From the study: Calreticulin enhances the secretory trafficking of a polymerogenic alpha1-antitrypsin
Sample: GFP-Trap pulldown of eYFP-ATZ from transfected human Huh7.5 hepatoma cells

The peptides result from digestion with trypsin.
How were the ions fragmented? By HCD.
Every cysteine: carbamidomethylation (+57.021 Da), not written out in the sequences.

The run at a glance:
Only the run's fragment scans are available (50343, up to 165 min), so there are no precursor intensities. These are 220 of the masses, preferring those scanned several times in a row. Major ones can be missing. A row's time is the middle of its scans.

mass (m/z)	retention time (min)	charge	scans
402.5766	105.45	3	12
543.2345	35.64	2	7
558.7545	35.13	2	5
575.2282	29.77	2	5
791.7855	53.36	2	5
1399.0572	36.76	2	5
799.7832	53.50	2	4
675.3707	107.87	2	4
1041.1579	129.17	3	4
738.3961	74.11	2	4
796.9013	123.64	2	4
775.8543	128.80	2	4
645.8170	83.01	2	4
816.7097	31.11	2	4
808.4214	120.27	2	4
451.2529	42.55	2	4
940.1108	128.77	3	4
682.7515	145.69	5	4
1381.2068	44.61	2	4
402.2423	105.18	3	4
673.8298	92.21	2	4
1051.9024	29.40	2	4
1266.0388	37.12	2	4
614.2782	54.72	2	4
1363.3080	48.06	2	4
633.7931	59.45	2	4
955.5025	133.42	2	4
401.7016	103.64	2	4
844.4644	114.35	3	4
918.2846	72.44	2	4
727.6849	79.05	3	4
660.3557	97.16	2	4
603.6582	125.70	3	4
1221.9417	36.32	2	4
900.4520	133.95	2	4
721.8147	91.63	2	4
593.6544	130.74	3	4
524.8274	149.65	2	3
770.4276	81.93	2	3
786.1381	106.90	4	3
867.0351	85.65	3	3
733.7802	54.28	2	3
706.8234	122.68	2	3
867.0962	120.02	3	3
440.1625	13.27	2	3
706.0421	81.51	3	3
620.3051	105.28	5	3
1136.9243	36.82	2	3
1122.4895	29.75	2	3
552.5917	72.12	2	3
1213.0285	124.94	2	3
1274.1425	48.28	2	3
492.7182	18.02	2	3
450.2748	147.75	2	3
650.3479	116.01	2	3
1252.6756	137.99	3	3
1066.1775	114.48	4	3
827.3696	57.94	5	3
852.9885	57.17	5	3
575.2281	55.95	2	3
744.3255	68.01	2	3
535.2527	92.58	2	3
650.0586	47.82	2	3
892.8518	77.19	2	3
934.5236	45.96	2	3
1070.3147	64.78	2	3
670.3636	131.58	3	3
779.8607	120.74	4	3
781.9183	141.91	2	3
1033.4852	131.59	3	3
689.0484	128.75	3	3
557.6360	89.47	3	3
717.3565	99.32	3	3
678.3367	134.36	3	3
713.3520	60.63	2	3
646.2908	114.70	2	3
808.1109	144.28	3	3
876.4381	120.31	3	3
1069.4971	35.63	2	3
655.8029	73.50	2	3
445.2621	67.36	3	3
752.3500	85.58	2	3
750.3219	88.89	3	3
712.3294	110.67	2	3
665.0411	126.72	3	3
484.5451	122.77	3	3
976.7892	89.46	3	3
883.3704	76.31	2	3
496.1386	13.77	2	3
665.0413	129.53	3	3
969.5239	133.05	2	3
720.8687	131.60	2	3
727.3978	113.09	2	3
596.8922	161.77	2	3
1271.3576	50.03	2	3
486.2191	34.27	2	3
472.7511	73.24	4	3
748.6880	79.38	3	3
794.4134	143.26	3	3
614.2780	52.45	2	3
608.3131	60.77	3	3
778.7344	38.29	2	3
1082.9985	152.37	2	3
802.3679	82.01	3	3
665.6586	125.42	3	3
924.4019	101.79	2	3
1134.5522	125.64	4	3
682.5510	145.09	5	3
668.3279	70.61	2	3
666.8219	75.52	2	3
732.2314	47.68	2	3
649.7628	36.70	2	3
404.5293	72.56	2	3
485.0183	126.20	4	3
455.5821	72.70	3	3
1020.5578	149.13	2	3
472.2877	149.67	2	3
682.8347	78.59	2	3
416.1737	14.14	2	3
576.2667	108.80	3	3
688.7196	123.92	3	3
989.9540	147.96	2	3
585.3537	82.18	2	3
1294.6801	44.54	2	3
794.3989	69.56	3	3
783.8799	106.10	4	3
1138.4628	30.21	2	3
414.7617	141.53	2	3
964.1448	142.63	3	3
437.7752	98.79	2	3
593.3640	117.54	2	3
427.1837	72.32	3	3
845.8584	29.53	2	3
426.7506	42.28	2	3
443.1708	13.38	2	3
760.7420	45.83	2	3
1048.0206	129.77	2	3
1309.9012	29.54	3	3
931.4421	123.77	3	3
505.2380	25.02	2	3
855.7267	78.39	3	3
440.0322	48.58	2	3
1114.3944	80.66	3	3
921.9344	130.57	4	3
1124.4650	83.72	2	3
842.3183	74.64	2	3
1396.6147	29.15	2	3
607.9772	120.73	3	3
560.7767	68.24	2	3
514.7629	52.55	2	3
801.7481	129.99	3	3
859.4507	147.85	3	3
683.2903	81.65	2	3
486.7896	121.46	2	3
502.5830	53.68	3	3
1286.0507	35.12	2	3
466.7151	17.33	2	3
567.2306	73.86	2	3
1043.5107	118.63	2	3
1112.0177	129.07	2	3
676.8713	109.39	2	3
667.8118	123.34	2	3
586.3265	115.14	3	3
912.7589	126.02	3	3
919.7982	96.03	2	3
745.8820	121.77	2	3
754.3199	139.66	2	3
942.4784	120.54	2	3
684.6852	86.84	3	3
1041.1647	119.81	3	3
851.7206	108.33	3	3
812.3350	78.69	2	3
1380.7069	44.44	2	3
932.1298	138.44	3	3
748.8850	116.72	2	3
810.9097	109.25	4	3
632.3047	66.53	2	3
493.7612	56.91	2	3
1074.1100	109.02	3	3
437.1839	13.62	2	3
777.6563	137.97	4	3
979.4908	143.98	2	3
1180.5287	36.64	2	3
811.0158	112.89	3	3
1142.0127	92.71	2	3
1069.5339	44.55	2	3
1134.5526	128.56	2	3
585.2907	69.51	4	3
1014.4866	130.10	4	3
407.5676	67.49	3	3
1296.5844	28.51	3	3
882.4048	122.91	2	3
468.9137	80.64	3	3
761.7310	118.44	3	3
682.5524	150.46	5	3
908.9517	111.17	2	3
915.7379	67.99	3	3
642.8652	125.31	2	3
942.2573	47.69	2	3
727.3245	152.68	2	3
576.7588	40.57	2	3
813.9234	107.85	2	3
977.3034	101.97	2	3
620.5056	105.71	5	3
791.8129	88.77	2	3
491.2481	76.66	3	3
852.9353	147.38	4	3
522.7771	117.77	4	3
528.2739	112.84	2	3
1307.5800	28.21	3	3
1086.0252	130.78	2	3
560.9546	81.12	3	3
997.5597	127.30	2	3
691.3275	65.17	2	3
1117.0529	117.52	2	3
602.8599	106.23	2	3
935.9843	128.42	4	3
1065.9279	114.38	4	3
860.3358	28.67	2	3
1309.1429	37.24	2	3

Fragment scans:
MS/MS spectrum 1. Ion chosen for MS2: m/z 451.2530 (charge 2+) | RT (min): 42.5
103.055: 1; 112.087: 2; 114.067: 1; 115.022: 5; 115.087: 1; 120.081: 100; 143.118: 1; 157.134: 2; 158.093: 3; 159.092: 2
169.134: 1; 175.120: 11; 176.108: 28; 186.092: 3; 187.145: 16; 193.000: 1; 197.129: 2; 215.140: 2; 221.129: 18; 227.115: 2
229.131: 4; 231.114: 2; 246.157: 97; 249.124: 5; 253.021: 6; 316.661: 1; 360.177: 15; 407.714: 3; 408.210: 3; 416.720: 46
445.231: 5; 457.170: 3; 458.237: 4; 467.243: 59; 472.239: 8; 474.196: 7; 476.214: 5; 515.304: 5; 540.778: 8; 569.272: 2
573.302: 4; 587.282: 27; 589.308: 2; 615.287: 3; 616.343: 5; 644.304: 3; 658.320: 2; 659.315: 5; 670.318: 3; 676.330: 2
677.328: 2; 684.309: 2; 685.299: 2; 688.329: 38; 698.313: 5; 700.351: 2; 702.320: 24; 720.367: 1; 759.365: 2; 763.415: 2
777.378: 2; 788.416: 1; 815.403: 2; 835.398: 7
Matches:
1) LAQLEEAK | 0.55
Labelled peaks: 589.308 -> y5 | 157.134 -> a2 | 700.351 -> y6-17 | 788.416 -> y7

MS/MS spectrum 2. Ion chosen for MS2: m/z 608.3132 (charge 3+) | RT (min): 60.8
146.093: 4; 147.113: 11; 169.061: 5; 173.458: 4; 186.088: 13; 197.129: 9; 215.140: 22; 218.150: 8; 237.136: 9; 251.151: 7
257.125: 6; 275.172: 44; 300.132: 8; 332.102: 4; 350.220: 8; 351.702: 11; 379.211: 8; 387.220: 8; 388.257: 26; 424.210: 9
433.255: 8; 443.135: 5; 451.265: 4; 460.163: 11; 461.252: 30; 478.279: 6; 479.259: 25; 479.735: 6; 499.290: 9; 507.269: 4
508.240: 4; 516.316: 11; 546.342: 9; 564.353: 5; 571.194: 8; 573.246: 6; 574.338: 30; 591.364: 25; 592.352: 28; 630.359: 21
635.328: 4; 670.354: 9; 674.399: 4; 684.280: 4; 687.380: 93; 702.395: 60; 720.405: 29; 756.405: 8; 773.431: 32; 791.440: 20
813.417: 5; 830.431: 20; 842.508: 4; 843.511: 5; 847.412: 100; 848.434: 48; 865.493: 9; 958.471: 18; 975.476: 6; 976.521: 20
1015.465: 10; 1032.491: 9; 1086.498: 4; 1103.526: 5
Matches:
1) EIVHIQAGQCGNQIGAK | 0.50
2) EIVHLQAGQCGNQIGAK | 0.50
Labelled peaks, taking the likeliest candidate: 847.412 -> y8 | 687.380 -> y7 | 702.395 -> b6-18 | 275.172 -> y3 | 773.431 -> b7-18 | 461.252 -> b4-18 | 574.338 -> b5-18 | 720.405 -> b6 | 592.352 -> b5 | 388.257 -> y4 | 479.259 -> b4 | 215.140 -> a2 | 630.359 -> y6 | 791.440 -> b7 | 976.521 -> b9 | 186.088 -> int(GQ) | 516.316 -> y5 | 147.113 -> y1 | 460.163 -> int(QCGN) | 351.702 -> b6-18(2+) | 1015.465 -> y10-17 | 499.290 -> y5-17 | 670.354 -> y7-17 | 1032.491 -> y10 | 237.136 -> int(VH) | 424.210 -> y8(2+) | 350.220 -> int(IVH) | 218.150 -> y2 | 300.132 -> int(GNQ) | 379.211 -> int(HIQ) | 387.220 -> b7-18(2+) | 251.151 -> int(HI) | 257.125 -> int(QAG) | 478.279 -> int(VHIQ) | 975.476 -> y9 | 1103.526 -> y11 | 564.353 -> a5 | 1086.498 -> y11-17 | 508.240 -> y10-17(2+) | 332.102 -> int(CGN) | 451.265 -> a4

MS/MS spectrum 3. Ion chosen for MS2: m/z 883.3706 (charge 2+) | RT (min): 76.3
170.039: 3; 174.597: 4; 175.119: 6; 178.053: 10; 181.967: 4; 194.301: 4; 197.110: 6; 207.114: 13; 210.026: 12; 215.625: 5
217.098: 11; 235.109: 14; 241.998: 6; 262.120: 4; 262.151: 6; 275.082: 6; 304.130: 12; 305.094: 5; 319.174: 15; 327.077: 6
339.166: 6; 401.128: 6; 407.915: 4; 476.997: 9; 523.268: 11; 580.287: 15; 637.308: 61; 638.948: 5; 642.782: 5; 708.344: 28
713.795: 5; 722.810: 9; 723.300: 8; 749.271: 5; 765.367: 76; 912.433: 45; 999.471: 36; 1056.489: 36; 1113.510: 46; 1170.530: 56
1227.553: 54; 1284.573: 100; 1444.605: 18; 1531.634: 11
Matches:
1) FSSCGGGGGSFGAGGGFGSR | 0.99
Labelled peaks: 1284.573 -> y16 | 765.367 -> y9 | 637.308 -> y7 | 1170.530 -> y14 | 1227.553 -> y15 | 1113.510 -> y13 | 912.433 -> y10 | 1056.489 -> y12 | 999.471 -> y11 | 708.344 -> y8 | 1444.605 -> y17 | 580.287 -> y6 | 319.174 -> y3 | 235.109 -> b2 | 207.114 -> a2 | 304.130 -> b3-18 | 523.268 -> y5 | 217.098 -> b2-18 | 1531.634 -> y18 | 722.810 -> y17(2+) | 175.119 -> y1 | 275.082 -> int(CGG) | 262.151 -> y2 | 749.271 -> b9-18 | 642.782 -> y16(2+) | 713.795 -> y17-18(2+) | 305.094 -> int(SCG) | 262.120 -> int(GGF)

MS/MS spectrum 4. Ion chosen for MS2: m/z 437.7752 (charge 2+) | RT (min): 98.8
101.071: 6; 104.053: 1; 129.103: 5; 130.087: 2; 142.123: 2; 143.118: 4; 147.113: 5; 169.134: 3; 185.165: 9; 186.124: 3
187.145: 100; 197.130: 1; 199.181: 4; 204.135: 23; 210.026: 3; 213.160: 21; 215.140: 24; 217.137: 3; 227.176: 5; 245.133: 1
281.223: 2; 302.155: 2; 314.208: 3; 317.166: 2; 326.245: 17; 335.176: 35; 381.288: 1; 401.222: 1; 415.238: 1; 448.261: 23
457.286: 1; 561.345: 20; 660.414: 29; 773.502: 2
Matches:
1) TLVLLMGK | 0.99
Labelled peaks: 187.145 -> a2 | 335.176 -> y3 | 660.414 -> y6 | 215.140 -> b2 | 204.135 -> y2 | 448.261 -> y4 | 213.160 -> int(LV) | 561.345 -> y5 | 326.245 -> int(LVL) | 185.165 -> int(LV-28) | 227.176 -> int(LL) | 129.103 -> y1-18 | 147.113 -> y1 | 199.181 -> int(LL-28) | 186.124 -> y2-18 | 314.208 -> b3 | 217.137 -> int(LM-28) | 773.502 -> y7 | 302.155 -> int(LMG) | 317.166 -> y3-18 | 130.087 -> y1-17 | 245.133 -> int(LM) | 197.130 -> b2-18 | 104.053 -> Imm-M | 415.238 -> int(LLMG) | 457.286 -> int(VLLM)

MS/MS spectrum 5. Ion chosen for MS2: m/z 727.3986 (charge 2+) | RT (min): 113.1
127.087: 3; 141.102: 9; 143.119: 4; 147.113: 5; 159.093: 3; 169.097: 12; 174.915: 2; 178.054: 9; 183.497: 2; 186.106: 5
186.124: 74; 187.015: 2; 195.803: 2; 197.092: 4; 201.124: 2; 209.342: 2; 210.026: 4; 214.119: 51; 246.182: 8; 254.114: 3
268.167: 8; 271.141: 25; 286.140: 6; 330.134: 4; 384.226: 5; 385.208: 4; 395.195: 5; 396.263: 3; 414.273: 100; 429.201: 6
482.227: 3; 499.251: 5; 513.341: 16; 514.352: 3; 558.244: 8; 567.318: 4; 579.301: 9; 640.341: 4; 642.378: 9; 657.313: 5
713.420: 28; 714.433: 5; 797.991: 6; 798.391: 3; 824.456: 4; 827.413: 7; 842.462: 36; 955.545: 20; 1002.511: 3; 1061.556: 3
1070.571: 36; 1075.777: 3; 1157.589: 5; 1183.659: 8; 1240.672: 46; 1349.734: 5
Matches:
1) NVGLDIEAEVPAVK | 0.99
Labelled peaks: 414.273 -> y4 | 186.124 -> a2 | 214.119 -> b2 | 1240.672 -> y12 | 842.462 -> y8 | 1070.571 -> y10 | 713.420 -> y7 | 271.141 -> b3 | 955.545 -> y9 | 513.341 -> y5 | 169.097 -> int(PA) | 141.102 -> int(PA-28) | 642.378 -> y6 | 1183.659 -> y11 | 268.167 -> int(VPA) | 246.182 -> y2 | 286.140 -> int(GLD) | 429.201 -> int(DIEA) | 499.251 -> b5 | 147.113 -> y1 | 384.226 -> b4 | 824.456 -> y8-18 | 197.092 -> b2-17 | 385.208 -> int(VGLD) | 482.227 -> b5-17 | 254.114 -> b3-17 | 396.263 -> y4-18

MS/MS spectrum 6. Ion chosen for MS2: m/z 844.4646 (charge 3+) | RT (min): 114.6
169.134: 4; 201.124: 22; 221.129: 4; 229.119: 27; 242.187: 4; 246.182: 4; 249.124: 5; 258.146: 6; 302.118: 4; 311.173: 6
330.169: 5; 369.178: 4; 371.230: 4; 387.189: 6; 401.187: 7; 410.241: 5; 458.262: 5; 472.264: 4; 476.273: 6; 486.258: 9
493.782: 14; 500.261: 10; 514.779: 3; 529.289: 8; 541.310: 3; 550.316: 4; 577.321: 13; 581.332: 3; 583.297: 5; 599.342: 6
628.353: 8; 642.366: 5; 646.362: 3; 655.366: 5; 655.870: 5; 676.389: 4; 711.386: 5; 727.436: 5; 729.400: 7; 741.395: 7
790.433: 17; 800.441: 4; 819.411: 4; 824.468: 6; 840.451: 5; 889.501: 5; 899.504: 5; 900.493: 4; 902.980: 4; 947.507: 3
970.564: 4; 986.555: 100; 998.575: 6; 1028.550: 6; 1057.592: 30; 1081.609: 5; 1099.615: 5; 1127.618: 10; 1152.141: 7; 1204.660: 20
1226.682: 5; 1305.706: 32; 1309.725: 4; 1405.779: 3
Matches:
1) VETGVLKPGM(ox)VVTFAPVNVTTEVK | 0.98
Labelled peaks: 986.555 -> y9 | 1305.706 -> y12 | 1057.592 -> y10 | 229.119 -> b2 | 201.124 -> a2 | 1204.660 -> y11 | 790.433 -> y7 | 493.782 -> y9(2+) | 577.321 -> y5 | 1127.618 -> b11 | 486.258 -> b5 | 1152.141 -> y22(2+) | 401.187 -> int(PGM(ox)V) | 311.173 -> int(PVN) | 1028.550 -> b10 | 599.342 -> b6 | 258.146 -> int(TGV) | 387.189 -> b4 | 476.273 -> y4 | 889.501 -> y8 | 249.124 -> int(TF) | 410.241 -> int(PVNV) | 655.870 -> b13-18(2+) iso1 | 1099.615 -> a11 | 458.262 -> y4-18 | 1226.682 -> b12 | 655.366 -> b13-18(2+) | 727.436 -> b7 | 330.169 -> b3 | 221.129 -> int(TF-28) | 676.389 -> y6 | 371.230 -> int(TGVL) | 369.178 -> b4-18 | 302.118 -> int(PGM(ox)) | 242.187 -> int(LK) | 246.182 -> y2 | 1309.725 -> b13-18 | 902.980 -> y17(2+) | 514.779 -> b10(2+) | 581.332 -> b6-18

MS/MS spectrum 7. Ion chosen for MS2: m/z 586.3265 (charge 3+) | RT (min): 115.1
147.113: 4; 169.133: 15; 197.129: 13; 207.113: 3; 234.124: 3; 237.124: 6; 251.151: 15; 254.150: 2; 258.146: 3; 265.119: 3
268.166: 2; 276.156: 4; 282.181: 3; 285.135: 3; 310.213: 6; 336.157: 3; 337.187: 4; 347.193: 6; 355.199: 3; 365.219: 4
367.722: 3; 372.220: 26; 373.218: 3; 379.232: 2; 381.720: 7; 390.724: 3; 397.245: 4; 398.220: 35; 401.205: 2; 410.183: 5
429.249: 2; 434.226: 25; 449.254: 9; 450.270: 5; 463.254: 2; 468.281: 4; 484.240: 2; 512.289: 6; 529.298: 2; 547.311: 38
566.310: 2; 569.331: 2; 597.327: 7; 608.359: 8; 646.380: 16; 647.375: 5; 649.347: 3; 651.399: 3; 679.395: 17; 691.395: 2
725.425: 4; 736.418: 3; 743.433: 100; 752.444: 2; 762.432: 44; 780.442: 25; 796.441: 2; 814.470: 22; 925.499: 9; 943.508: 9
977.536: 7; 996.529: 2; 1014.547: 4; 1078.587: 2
Matches:
1) IHFPLATYAPVISAEK | 0.99
Labelled peaks: 743.433 -> y7 | 762.432 -> b7-18 | 547.311 -> y5 | 398.220 -> b3 | 372.220 -> y7(2+) | 434.226 -> y4 | 780.442 -> b7 | 814.470 -> y8 | 679.395 -> b6 | 646.380 -> y6 | 169.133 -> int(PV-28) | 251.151 -> b2 | 197.129 -> int(PV) | 943.508 -> b8 | 925.499 -> b8-18 | 608.359 -> b5 | 597.327 -> int(PVISAE) | 977.536 -> y9 | 381.720 -> b7-18(2+) | 237.124 -> int(TY-28) | 347.193 -> y3 | 310.213 -> int(PVI) | 397.245 -> int(PVIS) | 468.281 -> int(PVISA) | 147.113 -> y1 | 725.425 -> y7-18 | 1014.547 -> b9 | 276.156 -> y2 | 282.181 -> int(PLA) | 285.135 -> int(HF) | 258.146 -> y2-18 | 651.399 -> a6 | 390.724 -> b7(2+) | 336.157 -> int(ATY) | 265.119 -> int(TY) | 268.166 -> int(APV) | 529.298 -> y5-18 | 463.254 -> b8-18(2+) | 996.529 -> b9-18 | 752.444 -> a7 | 566.310 -> y11-18(2+) | 401.205 -> int(ISAE) | 429.249 -> int(FPLA) | 1078.587 -> y10

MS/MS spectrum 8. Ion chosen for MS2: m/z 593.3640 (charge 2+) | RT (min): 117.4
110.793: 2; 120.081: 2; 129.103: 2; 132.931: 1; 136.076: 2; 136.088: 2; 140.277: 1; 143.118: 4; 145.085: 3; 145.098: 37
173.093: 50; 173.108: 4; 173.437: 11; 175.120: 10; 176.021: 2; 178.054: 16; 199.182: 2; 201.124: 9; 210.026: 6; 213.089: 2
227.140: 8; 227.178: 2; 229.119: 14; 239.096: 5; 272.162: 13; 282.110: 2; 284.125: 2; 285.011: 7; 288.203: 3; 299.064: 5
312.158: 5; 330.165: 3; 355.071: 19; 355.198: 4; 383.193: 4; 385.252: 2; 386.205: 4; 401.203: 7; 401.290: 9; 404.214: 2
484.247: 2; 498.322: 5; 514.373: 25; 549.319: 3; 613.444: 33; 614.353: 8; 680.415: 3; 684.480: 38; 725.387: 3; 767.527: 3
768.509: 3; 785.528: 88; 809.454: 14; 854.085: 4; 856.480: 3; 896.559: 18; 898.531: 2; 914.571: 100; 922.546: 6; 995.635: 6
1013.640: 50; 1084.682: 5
Matches:
1) TAVETAVLLLR | 0.99
Labelled peaks: 914.571 -> y8 | 785.528 -> y7 | 173.093 -> b2 | 1013.640 -> y9 | 684.480 -> y6 | 145.098 -> a2 | 613.444 -> y5 | 514.373 -> y4 | 896.559 -> y8-18 | 229.119 -> int(VE) | 272.162 -> b3 | 175.120 -> y1 | 401.290 -> y3 | 201.124 -> int(VE-28) | 401.203 -> b4 | 995.635 -> y9-18 | 498.322 -> y9-18(2+) | 1084.682 -> y10 | 312.158 -> int(VET-18) | 383.193 -> b4-18 | 330.165 -> int(VET) | 288.203 -> y2 | 199.182 -> int(LL-28) | 898.531 -> b9 | 484.247 -> b5-18 | 227.178 -> int(LL)
Another precursor seems to contribute: EIRPALELLEPIEQK (3+, m/z 593.34): 404.214 -> y3 | 614.353 -> y5 | 680.415 -> b6 | 809.454 -> b7 | 856.480 -> y7 | 922.546 -> b8

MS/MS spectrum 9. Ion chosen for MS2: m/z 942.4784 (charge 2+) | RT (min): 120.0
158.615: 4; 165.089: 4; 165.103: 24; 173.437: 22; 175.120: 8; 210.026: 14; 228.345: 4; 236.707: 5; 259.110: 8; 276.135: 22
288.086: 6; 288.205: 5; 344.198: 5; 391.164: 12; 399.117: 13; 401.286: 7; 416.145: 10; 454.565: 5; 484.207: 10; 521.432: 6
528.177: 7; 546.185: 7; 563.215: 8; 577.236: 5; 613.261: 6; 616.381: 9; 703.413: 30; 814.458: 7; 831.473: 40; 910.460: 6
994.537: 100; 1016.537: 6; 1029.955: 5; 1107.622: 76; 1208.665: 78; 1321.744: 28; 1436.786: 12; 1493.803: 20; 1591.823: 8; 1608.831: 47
Matches:
1) FQDGDLTLYQSNTILR | 0.99
Labelled peaks: 994.537 -> y8 | 1208.665 -> y10 | 1107.622 -> y9 | 1608.831 -> y14 | 831.473 -> y7 | 703.413 -> y6 | 1321.744 -> y11 | 276.135 -> b2 | 1493.803 -> y13 | 391.164 -> b3 | 1436.786 -> y12 | 416.145 -> int(QDGD) | 616.381 -> y5 | 259.110 -> b2-17 | 563.215 -> b5 | 175.120 -> y1 | 401.286 -> y3 | 546.185 -> b5-17 | 288.086 -> int(DGD) | 288.205 -> y2

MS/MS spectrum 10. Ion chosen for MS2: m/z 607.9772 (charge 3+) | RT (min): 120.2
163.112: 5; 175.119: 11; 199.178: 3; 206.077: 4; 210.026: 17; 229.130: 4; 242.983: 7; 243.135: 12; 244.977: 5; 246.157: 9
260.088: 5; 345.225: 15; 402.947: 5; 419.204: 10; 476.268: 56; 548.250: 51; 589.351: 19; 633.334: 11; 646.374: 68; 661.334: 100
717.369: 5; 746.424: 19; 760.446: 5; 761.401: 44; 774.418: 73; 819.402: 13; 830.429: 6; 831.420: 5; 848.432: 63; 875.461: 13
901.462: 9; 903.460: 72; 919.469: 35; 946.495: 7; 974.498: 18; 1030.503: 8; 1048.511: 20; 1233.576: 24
Matches:
1) RFDEILEASDGIMVAR | 0.99
Labelled peaks: 661.334 -> b5 | 774.418 -> b6 | 903.460 -> b7 | 646.374 -> y6 | 848.432 -> y8 | 476.268 -> y4 | 548.250 -> b4 | 761.401 -> y7 | 919.469 -> y9 | 1233.576 -> b11 | 1048.511 -> y10 | 589.351 -> y5 | 746.424 -> a6 | 974.498 -> b8 | 345.225 -> y3 | 875.461 -> a7 | 243.135 -> int(EI) | 633.334 -> a5 | 175.119 -> y1 | 419.204 -> b3 | 246.157 -> y2 | 901.462 -> y9-18 | 1030.503 -> y10-18 | 830.429 -> y8-18 | 260.088 -> int(SDG) | 229.130 -> y2-17

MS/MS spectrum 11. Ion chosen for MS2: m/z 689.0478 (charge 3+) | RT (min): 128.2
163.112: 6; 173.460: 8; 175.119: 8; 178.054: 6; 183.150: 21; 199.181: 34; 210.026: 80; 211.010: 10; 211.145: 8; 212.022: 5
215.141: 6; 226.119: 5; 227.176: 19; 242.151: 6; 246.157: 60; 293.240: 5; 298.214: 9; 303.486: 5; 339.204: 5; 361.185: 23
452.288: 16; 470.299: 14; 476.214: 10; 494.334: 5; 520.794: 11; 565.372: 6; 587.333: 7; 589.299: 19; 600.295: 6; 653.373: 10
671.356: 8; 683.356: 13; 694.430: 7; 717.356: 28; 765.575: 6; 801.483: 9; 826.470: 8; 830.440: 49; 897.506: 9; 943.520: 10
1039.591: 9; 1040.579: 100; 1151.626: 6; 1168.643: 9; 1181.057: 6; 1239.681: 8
Matches:
1) IIAATIENAQPILQIDN(deam)AR | 0.99
Labelled peaks: 1040.579 -> y9 | 246.157 -> y2 | 830.440 -> y7 | 199.181 -> a2 | 717.356 -> y6 | 361.185 -> y3 | 183.150 -> int(PI-28) | 227.176 -> b2 | 589.299 -> y5 | 452.288 -> b5-18 | 470.299 -> b5 | 520.794 -> y9(2+) | 943.520 -> y8 | 476.214 -> y4 | 1168.643 -> y10 | 897.506 -> b9 | 298.214 -> b3 | 175.119 -> y1 | 1239.681 -> y11 | 211.145 -> int(PI) | 826.470 -> b8 | 565.372 -> b6-18 | 215.141 -> int(TI) | 242.151 -> int(LQ) | 339.204 -> int(QPI) | 226.119 -> int(QP)

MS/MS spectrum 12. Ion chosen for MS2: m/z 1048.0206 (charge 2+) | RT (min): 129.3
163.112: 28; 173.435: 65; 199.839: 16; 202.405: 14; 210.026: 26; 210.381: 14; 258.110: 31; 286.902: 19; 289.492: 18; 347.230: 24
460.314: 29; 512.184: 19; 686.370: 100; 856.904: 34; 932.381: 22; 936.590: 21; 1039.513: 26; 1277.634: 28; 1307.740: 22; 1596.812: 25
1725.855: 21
Matches:
1) QEIECQNQEYSLLLSIK | 0.90
Labelled peaks: 258.110 -> b2 | 460.314 -> y4 | 1039.513 -> p-17(2+) | 347.230 -> y3 | 1307.740 -> y11 | 936.590 -> y8

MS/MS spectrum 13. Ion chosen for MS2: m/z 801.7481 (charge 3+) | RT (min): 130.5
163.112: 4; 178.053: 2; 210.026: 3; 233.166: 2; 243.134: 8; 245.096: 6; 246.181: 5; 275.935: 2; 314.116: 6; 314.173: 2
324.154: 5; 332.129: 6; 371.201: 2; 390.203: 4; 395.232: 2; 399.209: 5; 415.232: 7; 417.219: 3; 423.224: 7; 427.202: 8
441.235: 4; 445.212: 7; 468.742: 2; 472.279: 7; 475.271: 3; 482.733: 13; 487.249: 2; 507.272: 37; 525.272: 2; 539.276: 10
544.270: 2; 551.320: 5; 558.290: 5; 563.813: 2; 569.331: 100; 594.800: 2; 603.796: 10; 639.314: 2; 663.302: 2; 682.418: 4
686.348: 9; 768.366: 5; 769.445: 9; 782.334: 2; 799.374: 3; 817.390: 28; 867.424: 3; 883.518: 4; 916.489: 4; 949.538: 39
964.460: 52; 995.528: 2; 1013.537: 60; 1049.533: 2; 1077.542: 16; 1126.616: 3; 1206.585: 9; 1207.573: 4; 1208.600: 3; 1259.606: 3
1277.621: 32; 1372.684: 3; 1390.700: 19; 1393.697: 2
Matches:
1) KGTEAAGAMFLEAIPM(ox)SIPPEVK | 0.99
Labelled peaks: 569.331 -> y5 | 1013.537 -> y9 | 964.460 -> b10 | 949.538 -> y9-64 | 507.272 -> y9(2+) | 1277.621 -> b13 | 817.390 -> b9 | 1390.700 -> b14 | 1077.542 -> b11 | 482.733 -> b10(2+) | 539.276 -> b11(2+) | 603.796 -> b12(2+) | 1206.585 -> b12 | 769.445 -> y7 | 686.348 -> b8 | 243.134 -> int(LE) | 445.212 -> int(IPM(ox)S) | 472.279 -> y4 | 423.224 -> int(PPEV) | 314.116 -> int(PM(ox)S-18) | 245.096 -> int(PM(ox)) | 332.129 -> int(PM(ox)S) | 551.320 -> y5-18 | 246.181 -> y2 | 558.290 -> b6 | 324.154 -> int(PPE) | 916.489 -> y8 | 390.203 -> int(FLE) | 682.418 -> y6 | 1126.616 -> y10 | 799.374 -> b9-18 | 1372.684 -> b14-18 | 475.271 -> y9-64(2+) | 1259.606 -> b13-18 | 314.173 -> int(LEA) | 639.314 -> b13(2+) | 995.528 -> y9-18 | 487.249 -> b5 | 395.232 -> int(SIPP) | 563.813 -> y10(2+)

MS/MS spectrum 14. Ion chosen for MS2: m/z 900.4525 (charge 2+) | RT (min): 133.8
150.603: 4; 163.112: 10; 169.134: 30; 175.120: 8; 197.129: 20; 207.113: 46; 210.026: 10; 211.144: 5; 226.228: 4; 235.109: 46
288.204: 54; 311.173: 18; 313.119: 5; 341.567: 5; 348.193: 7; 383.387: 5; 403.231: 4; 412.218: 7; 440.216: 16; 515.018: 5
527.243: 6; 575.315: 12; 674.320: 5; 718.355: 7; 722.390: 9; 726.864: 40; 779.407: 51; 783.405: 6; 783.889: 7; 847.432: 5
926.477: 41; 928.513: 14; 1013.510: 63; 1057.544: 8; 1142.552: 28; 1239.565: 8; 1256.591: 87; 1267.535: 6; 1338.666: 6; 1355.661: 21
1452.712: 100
Matches:
1) AYLPVNESFGFTADLR | 0.99
Labelled peaks: 1452.712 -> y13 | 1256.591 -> y11 | 1013.510 -> y9 | 288.204 -> y2 | 779.407 -> y7 | 207.113 -> a2 | 235.109 -> b2 | 926.477 -> y8 | 726.864 -> y13(2+) | 169.134 -> int(PV-28) | 1142.552 -> y10 | 1355.661 -> y12 | 197.129 -> int(PV) | 311.173 -> int(PVN) | 440.216 -> int(PVNE) | 575.315 -> y5 | 722.390 -> y6 | 1239.565 -> y11-17 | 175.120 -> y1 | 718.355 -> y13-17(2+) | 348.193 -> b3 | 783.405 -> y14(2+) | 674.320 -> int(PVNESF) | 211.144 -> int(LP) | 403.231 -> y3

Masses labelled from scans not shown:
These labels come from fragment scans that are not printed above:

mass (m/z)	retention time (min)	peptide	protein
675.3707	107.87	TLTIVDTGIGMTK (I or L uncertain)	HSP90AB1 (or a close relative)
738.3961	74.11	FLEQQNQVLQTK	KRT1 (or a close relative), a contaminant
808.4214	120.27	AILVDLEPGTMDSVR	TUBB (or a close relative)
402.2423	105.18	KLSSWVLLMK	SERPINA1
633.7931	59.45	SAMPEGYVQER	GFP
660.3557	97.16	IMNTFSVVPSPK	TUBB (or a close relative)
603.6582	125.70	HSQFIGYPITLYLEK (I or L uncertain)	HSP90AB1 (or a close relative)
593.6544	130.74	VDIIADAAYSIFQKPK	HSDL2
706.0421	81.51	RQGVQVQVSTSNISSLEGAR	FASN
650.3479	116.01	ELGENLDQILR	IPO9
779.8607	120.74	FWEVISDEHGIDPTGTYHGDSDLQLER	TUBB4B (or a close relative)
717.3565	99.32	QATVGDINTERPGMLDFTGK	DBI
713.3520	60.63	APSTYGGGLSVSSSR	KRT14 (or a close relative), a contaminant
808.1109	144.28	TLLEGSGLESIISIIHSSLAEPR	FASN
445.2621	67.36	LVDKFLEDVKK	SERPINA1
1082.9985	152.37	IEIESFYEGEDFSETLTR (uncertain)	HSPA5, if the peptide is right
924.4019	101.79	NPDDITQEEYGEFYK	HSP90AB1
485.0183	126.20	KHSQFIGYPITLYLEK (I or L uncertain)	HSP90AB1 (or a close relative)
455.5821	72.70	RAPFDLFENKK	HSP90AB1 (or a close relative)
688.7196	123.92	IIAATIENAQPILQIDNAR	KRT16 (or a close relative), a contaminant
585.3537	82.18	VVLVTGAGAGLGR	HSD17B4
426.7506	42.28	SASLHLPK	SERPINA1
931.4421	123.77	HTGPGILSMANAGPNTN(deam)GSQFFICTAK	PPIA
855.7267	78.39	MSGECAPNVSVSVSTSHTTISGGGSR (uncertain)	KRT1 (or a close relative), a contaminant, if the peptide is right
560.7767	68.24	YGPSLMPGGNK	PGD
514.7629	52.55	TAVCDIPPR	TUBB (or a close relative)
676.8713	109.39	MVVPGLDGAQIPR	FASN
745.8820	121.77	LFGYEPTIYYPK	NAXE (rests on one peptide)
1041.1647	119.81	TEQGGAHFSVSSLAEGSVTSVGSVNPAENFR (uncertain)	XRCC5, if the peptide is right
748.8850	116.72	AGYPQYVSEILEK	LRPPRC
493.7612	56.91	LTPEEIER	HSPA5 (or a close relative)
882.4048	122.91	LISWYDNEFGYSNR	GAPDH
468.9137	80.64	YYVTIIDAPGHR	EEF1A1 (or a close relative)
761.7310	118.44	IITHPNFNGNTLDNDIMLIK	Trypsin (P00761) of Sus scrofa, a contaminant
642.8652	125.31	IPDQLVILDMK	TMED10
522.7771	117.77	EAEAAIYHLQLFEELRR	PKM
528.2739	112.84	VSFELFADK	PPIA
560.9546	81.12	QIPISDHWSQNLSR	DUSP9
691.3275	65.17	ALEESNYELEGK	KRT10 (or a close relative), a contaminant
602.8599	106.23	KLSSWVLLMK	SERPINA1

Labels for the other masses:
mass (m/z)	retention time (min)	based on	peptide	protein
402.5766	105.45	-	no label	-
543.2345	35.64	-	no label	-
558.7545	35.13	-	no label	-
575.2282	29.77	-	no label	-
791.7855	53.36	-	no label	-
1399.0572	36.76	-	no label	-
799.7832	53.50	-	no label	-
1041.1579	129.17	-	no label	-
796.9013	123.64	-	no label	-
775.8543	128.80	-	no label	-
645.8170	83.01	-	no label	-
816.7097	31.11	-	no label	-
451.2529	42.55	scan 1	LAQLEEAK (uncertain)	ATP5PB, if the peptide is right
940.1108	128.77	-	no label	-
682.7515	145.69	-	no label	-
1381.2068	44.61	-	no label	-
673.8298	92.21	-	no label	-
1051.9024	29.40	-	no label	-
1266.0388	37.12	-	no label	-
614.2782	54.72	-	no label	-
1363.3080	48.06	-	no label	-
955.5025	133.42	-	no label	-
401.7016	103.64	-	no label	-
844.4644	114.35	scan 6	VETGVLKPGM(ox)VVTFAPVNVTTEVK	EEF1A1 (or a close relative)
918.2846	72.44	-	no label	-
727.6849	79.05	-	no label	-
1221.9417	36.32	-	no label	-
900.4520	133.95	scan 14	AYLPVNESFGFTADLR	EEF2
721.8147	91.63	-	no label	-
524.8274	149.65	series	probably an ethoxylated polymer, in a series with steps of C2H4O	-
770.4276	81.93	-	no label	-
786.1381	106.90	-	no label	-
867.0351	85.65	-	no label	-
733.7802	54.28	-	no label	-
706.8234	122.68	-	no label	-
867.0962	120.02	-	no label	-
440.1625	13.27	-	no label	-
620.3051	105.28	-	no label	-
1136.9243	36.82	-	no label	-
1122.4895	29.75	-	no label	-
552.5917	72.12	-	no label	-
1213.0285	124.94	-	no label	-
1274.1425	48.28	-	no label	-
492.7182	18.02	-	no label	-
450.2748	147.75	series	probably an ethoxylated polymer, in a series with steps of C2H4O	-
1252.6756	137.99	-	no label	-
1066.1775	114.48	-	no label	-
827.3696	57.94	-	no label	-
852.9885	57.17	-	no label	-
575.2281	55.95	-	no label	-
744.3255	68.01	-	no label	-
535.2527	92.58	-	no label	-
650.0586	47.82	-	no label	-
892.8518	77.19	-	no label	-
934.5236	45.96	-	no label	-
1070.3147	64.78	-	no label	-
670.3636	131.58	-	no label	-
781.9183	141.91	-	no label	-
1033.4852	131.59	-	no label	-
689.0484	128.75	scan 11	IIAATIENAQPILQIDN(deam)AR	KRT16 (or a close relative), a contaminant
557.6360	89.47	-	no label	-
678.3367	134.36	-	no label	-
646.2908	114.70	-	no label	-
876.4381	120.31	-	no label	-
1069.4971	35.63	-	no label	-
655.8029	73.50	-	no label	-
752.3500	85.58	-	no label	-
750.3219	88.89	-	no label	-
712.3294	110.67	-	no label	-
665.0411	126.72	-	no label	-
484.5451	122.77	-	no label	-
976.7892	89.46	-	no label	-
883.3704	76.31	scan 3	FSSCGGGGGSFGAGGGFGSR	KRT1 (or a close relative), a contaminant
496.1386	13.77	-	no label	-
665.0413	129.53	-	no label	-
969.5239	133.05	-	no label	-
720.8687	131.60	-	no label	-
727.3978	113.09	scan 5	NVGLDIEAEVPAVK	CCT8
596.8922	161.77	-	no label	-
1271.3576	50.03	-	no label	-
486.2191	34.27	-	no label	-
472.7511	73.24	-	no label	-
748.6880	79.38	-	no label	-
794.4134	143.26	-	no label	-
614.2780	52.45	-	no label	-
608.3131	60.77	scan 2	EIVHIQAGQCGNQIGAK (I or L uncertain)	TUBB (or a close relative)
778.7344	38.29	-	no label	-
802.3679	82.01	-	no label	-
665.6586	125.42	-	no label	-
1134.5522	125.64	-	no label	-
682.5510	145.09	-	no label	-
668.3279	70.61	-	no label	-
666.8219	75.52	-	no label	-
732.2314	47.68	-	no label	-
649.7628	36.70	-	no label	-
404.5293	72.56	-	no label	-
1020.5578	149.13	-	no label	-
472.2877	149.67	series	probably an ethoxylated polymer, in a series with steps of C2H4O	-
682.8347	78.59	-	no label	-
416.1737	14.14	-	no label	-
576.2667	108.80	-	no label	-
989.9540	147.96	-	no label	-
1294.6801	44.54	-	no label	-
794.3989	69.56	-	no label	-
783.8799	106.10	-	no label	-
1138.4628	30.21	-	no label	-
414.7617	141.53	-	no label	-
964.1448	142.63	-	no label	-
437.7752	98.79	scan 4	TLVLLMGK	PFN1
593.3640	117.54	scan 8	TAVETAVLLLR	CCT3
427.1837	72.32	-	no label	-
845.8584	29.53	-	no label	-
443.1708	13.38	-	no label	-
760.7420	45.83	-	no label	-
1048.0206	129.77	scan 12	QEIECQNQEYSLLLSIK	KRT9 (or a close relative), a contaminant
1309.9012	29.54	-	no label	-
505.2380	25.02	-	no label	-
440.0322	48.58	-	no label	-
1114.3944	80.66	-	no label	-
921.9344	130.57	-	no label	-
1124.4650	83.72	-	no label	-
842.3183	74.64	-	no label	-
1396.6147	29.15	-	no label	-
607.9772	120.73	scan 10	RFDEILEASDGIMVAR	PKM
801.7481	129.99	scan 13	KGTEAAGAMFLEAIPM(ox)SIPPEVK	SERPINA1
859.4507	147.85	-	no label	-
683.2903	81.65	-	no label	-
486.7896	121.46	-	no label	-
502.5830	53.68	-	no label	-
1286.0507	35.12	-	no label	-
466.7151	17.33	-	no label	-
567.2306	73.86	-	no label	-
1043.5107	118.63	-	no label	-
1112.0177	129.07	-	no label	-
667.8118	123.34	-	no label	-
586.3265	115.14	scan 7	IHFPLATYAPVISAEK	TUBA1B (or a close relative)
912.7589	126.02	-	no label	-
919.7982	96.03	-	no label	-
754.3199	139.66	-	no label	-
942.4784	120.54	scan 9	FQDGDLTLYQSNTILR	GSTP1
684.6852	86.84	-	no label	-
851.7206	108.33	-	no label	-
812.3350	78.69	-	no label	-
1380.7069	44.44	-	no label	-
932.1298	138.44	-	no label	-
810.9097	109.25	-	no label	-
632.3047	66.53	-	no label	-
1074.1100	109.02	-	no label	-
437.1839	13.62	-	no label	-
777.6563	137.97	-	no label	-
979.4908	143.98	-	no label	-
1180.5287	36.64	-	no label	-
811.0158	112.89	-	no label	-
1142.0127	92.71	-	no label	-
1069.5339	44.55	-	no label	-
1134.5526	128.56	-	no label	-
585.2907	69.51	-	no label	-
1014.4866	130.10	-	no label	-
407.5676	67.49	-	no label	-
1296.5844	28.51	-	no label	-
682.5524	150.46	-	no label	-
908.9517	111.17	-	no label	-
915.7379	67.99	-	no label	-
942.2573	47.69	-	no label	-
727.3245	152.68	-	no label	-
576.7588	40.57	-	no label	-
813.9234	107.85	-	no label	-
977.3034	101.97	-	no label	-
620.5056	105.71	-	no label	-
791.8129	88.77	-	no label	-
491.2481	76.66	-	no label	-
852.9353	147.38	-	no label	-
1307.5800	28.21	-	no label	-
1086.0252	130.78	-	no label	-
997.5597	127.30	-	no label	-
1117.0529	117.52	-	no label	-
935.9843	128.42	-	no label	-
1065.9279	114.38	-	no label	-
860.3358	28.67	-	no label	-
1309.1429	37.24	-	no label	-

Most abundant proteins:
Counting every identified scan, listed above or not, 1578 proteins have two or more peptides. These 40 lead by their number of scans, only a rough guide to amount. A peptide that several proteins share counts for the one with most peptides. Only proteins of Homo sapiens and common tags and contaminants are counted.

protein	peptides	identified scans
Alpha-1-antitrypsin (SERPINA1, P01009)	64	439
Fatty acid synthase (FASN, P49327)	105	169
Cytoplasmic dynein 1 heavy chain 1 (DYNC1H1, Q14204)	129	138
Endoplasmic reticulum chaperone BiP (HSPA5, P11021)	54	134
Elongation factor 1-alpha 1 (EEF1A1, P68104) (or a close relative)	24	131
Green fluorescent protein (GFP, P42212, Aequorea victoria)	17	116
Tubulin beta chain (TUBB, P07437)	31	108
DNA-dependent protein kinase catalytic subunit (PRKDC, P78527)	85	92
Keratin, type II cytoskeletal 1 (KRT1, P04264), a common contaminant	41	92
Trypsin (P00761, Sus scrofa), a common contaminant	27	89
Heat shock protein HSP 90-beta (HSP90AB1, P08238)	47	88
Keratin, type I cytoskeletal 16 (KRT16, P08779), a common contaminant	41	84
Elongation factor 2 (EEF2, P13639)	44	70
Heat shock cognate 71 kDa protein (HSPA8, P11142)	35	67
Keratin, type II cytoskeletal 6A (KRT6A, P02538), a common contaminant	39	65
Pyruvate kinase PKM (PKM, P14618)	37	65
Keratin, type I cytoskeletal 9 (KRT9, P35527), a common contaminant	28	63
Talin-1 (TLN1, Q9Y490)	55	58
Bifunctional glutamate/proline--tRNA ligase (EPRS1, P07814)	51	56
Transitional endoplasmic reticulum ATPase (VCP, P55072)	43	56
60 kDa heat shock protein, mitochondrial (HSPD1, P10809)	33	55
Tubulin alpha-1B chain (TUBA1B, P68363) (or a close relative)	25	54
Leucine-rich PPR motif-containing protein, mitochondrial (LRPPRC, P42704)	49	53
X-ray repair cross-complementing protein 6 (XRCC6, P12956)	34	49
ATP-citrate synthase (ACLY, P53396)	39	47
Clathrin heavy chain 1 (CLTC, Q00610)	41	46
T-complex protein 1 subunit gamma (CCT3, P49368)	33	46
Stalled ribosome sensor GCN1 (GCN1, Q92616)	44	45
Isocitrate dehydrogenase [NADP] cytoplasmic (IDH1, O75874)	20	45
Endoplasmin (HSP90B1, P14625)	36	42
Calnexin (CANX, P27824)	31	42
Sarcoplasmic/endoplasmic reticulum calcium ATPase 2 (ATP2A2, P16615)	31	42
Heat shock protein HSP 90-alpha (HSP90AA1, P07900)	25	42
Protein disulfide-isomerase (P4HB, P07237)	32	41
Pyruvate carboxylase, mitochondrial (PC, P11498)	35	40
T-complex protein 1 subunit epsilon (CCT5, P48643)	29	38
Keratin, type I cytoskeletal 10 (KRT10, P13645), a common contaminant	28	38
Staphylococcal nuclease domain-containing protein 1 (SND1, Q7KZF4)	35	37
Glutamate dehydrogenase 1, mitochondrial (GLUD1, P00367)	27	37
Elongation factor 1-gamma (EEF1G, P26641)	27	37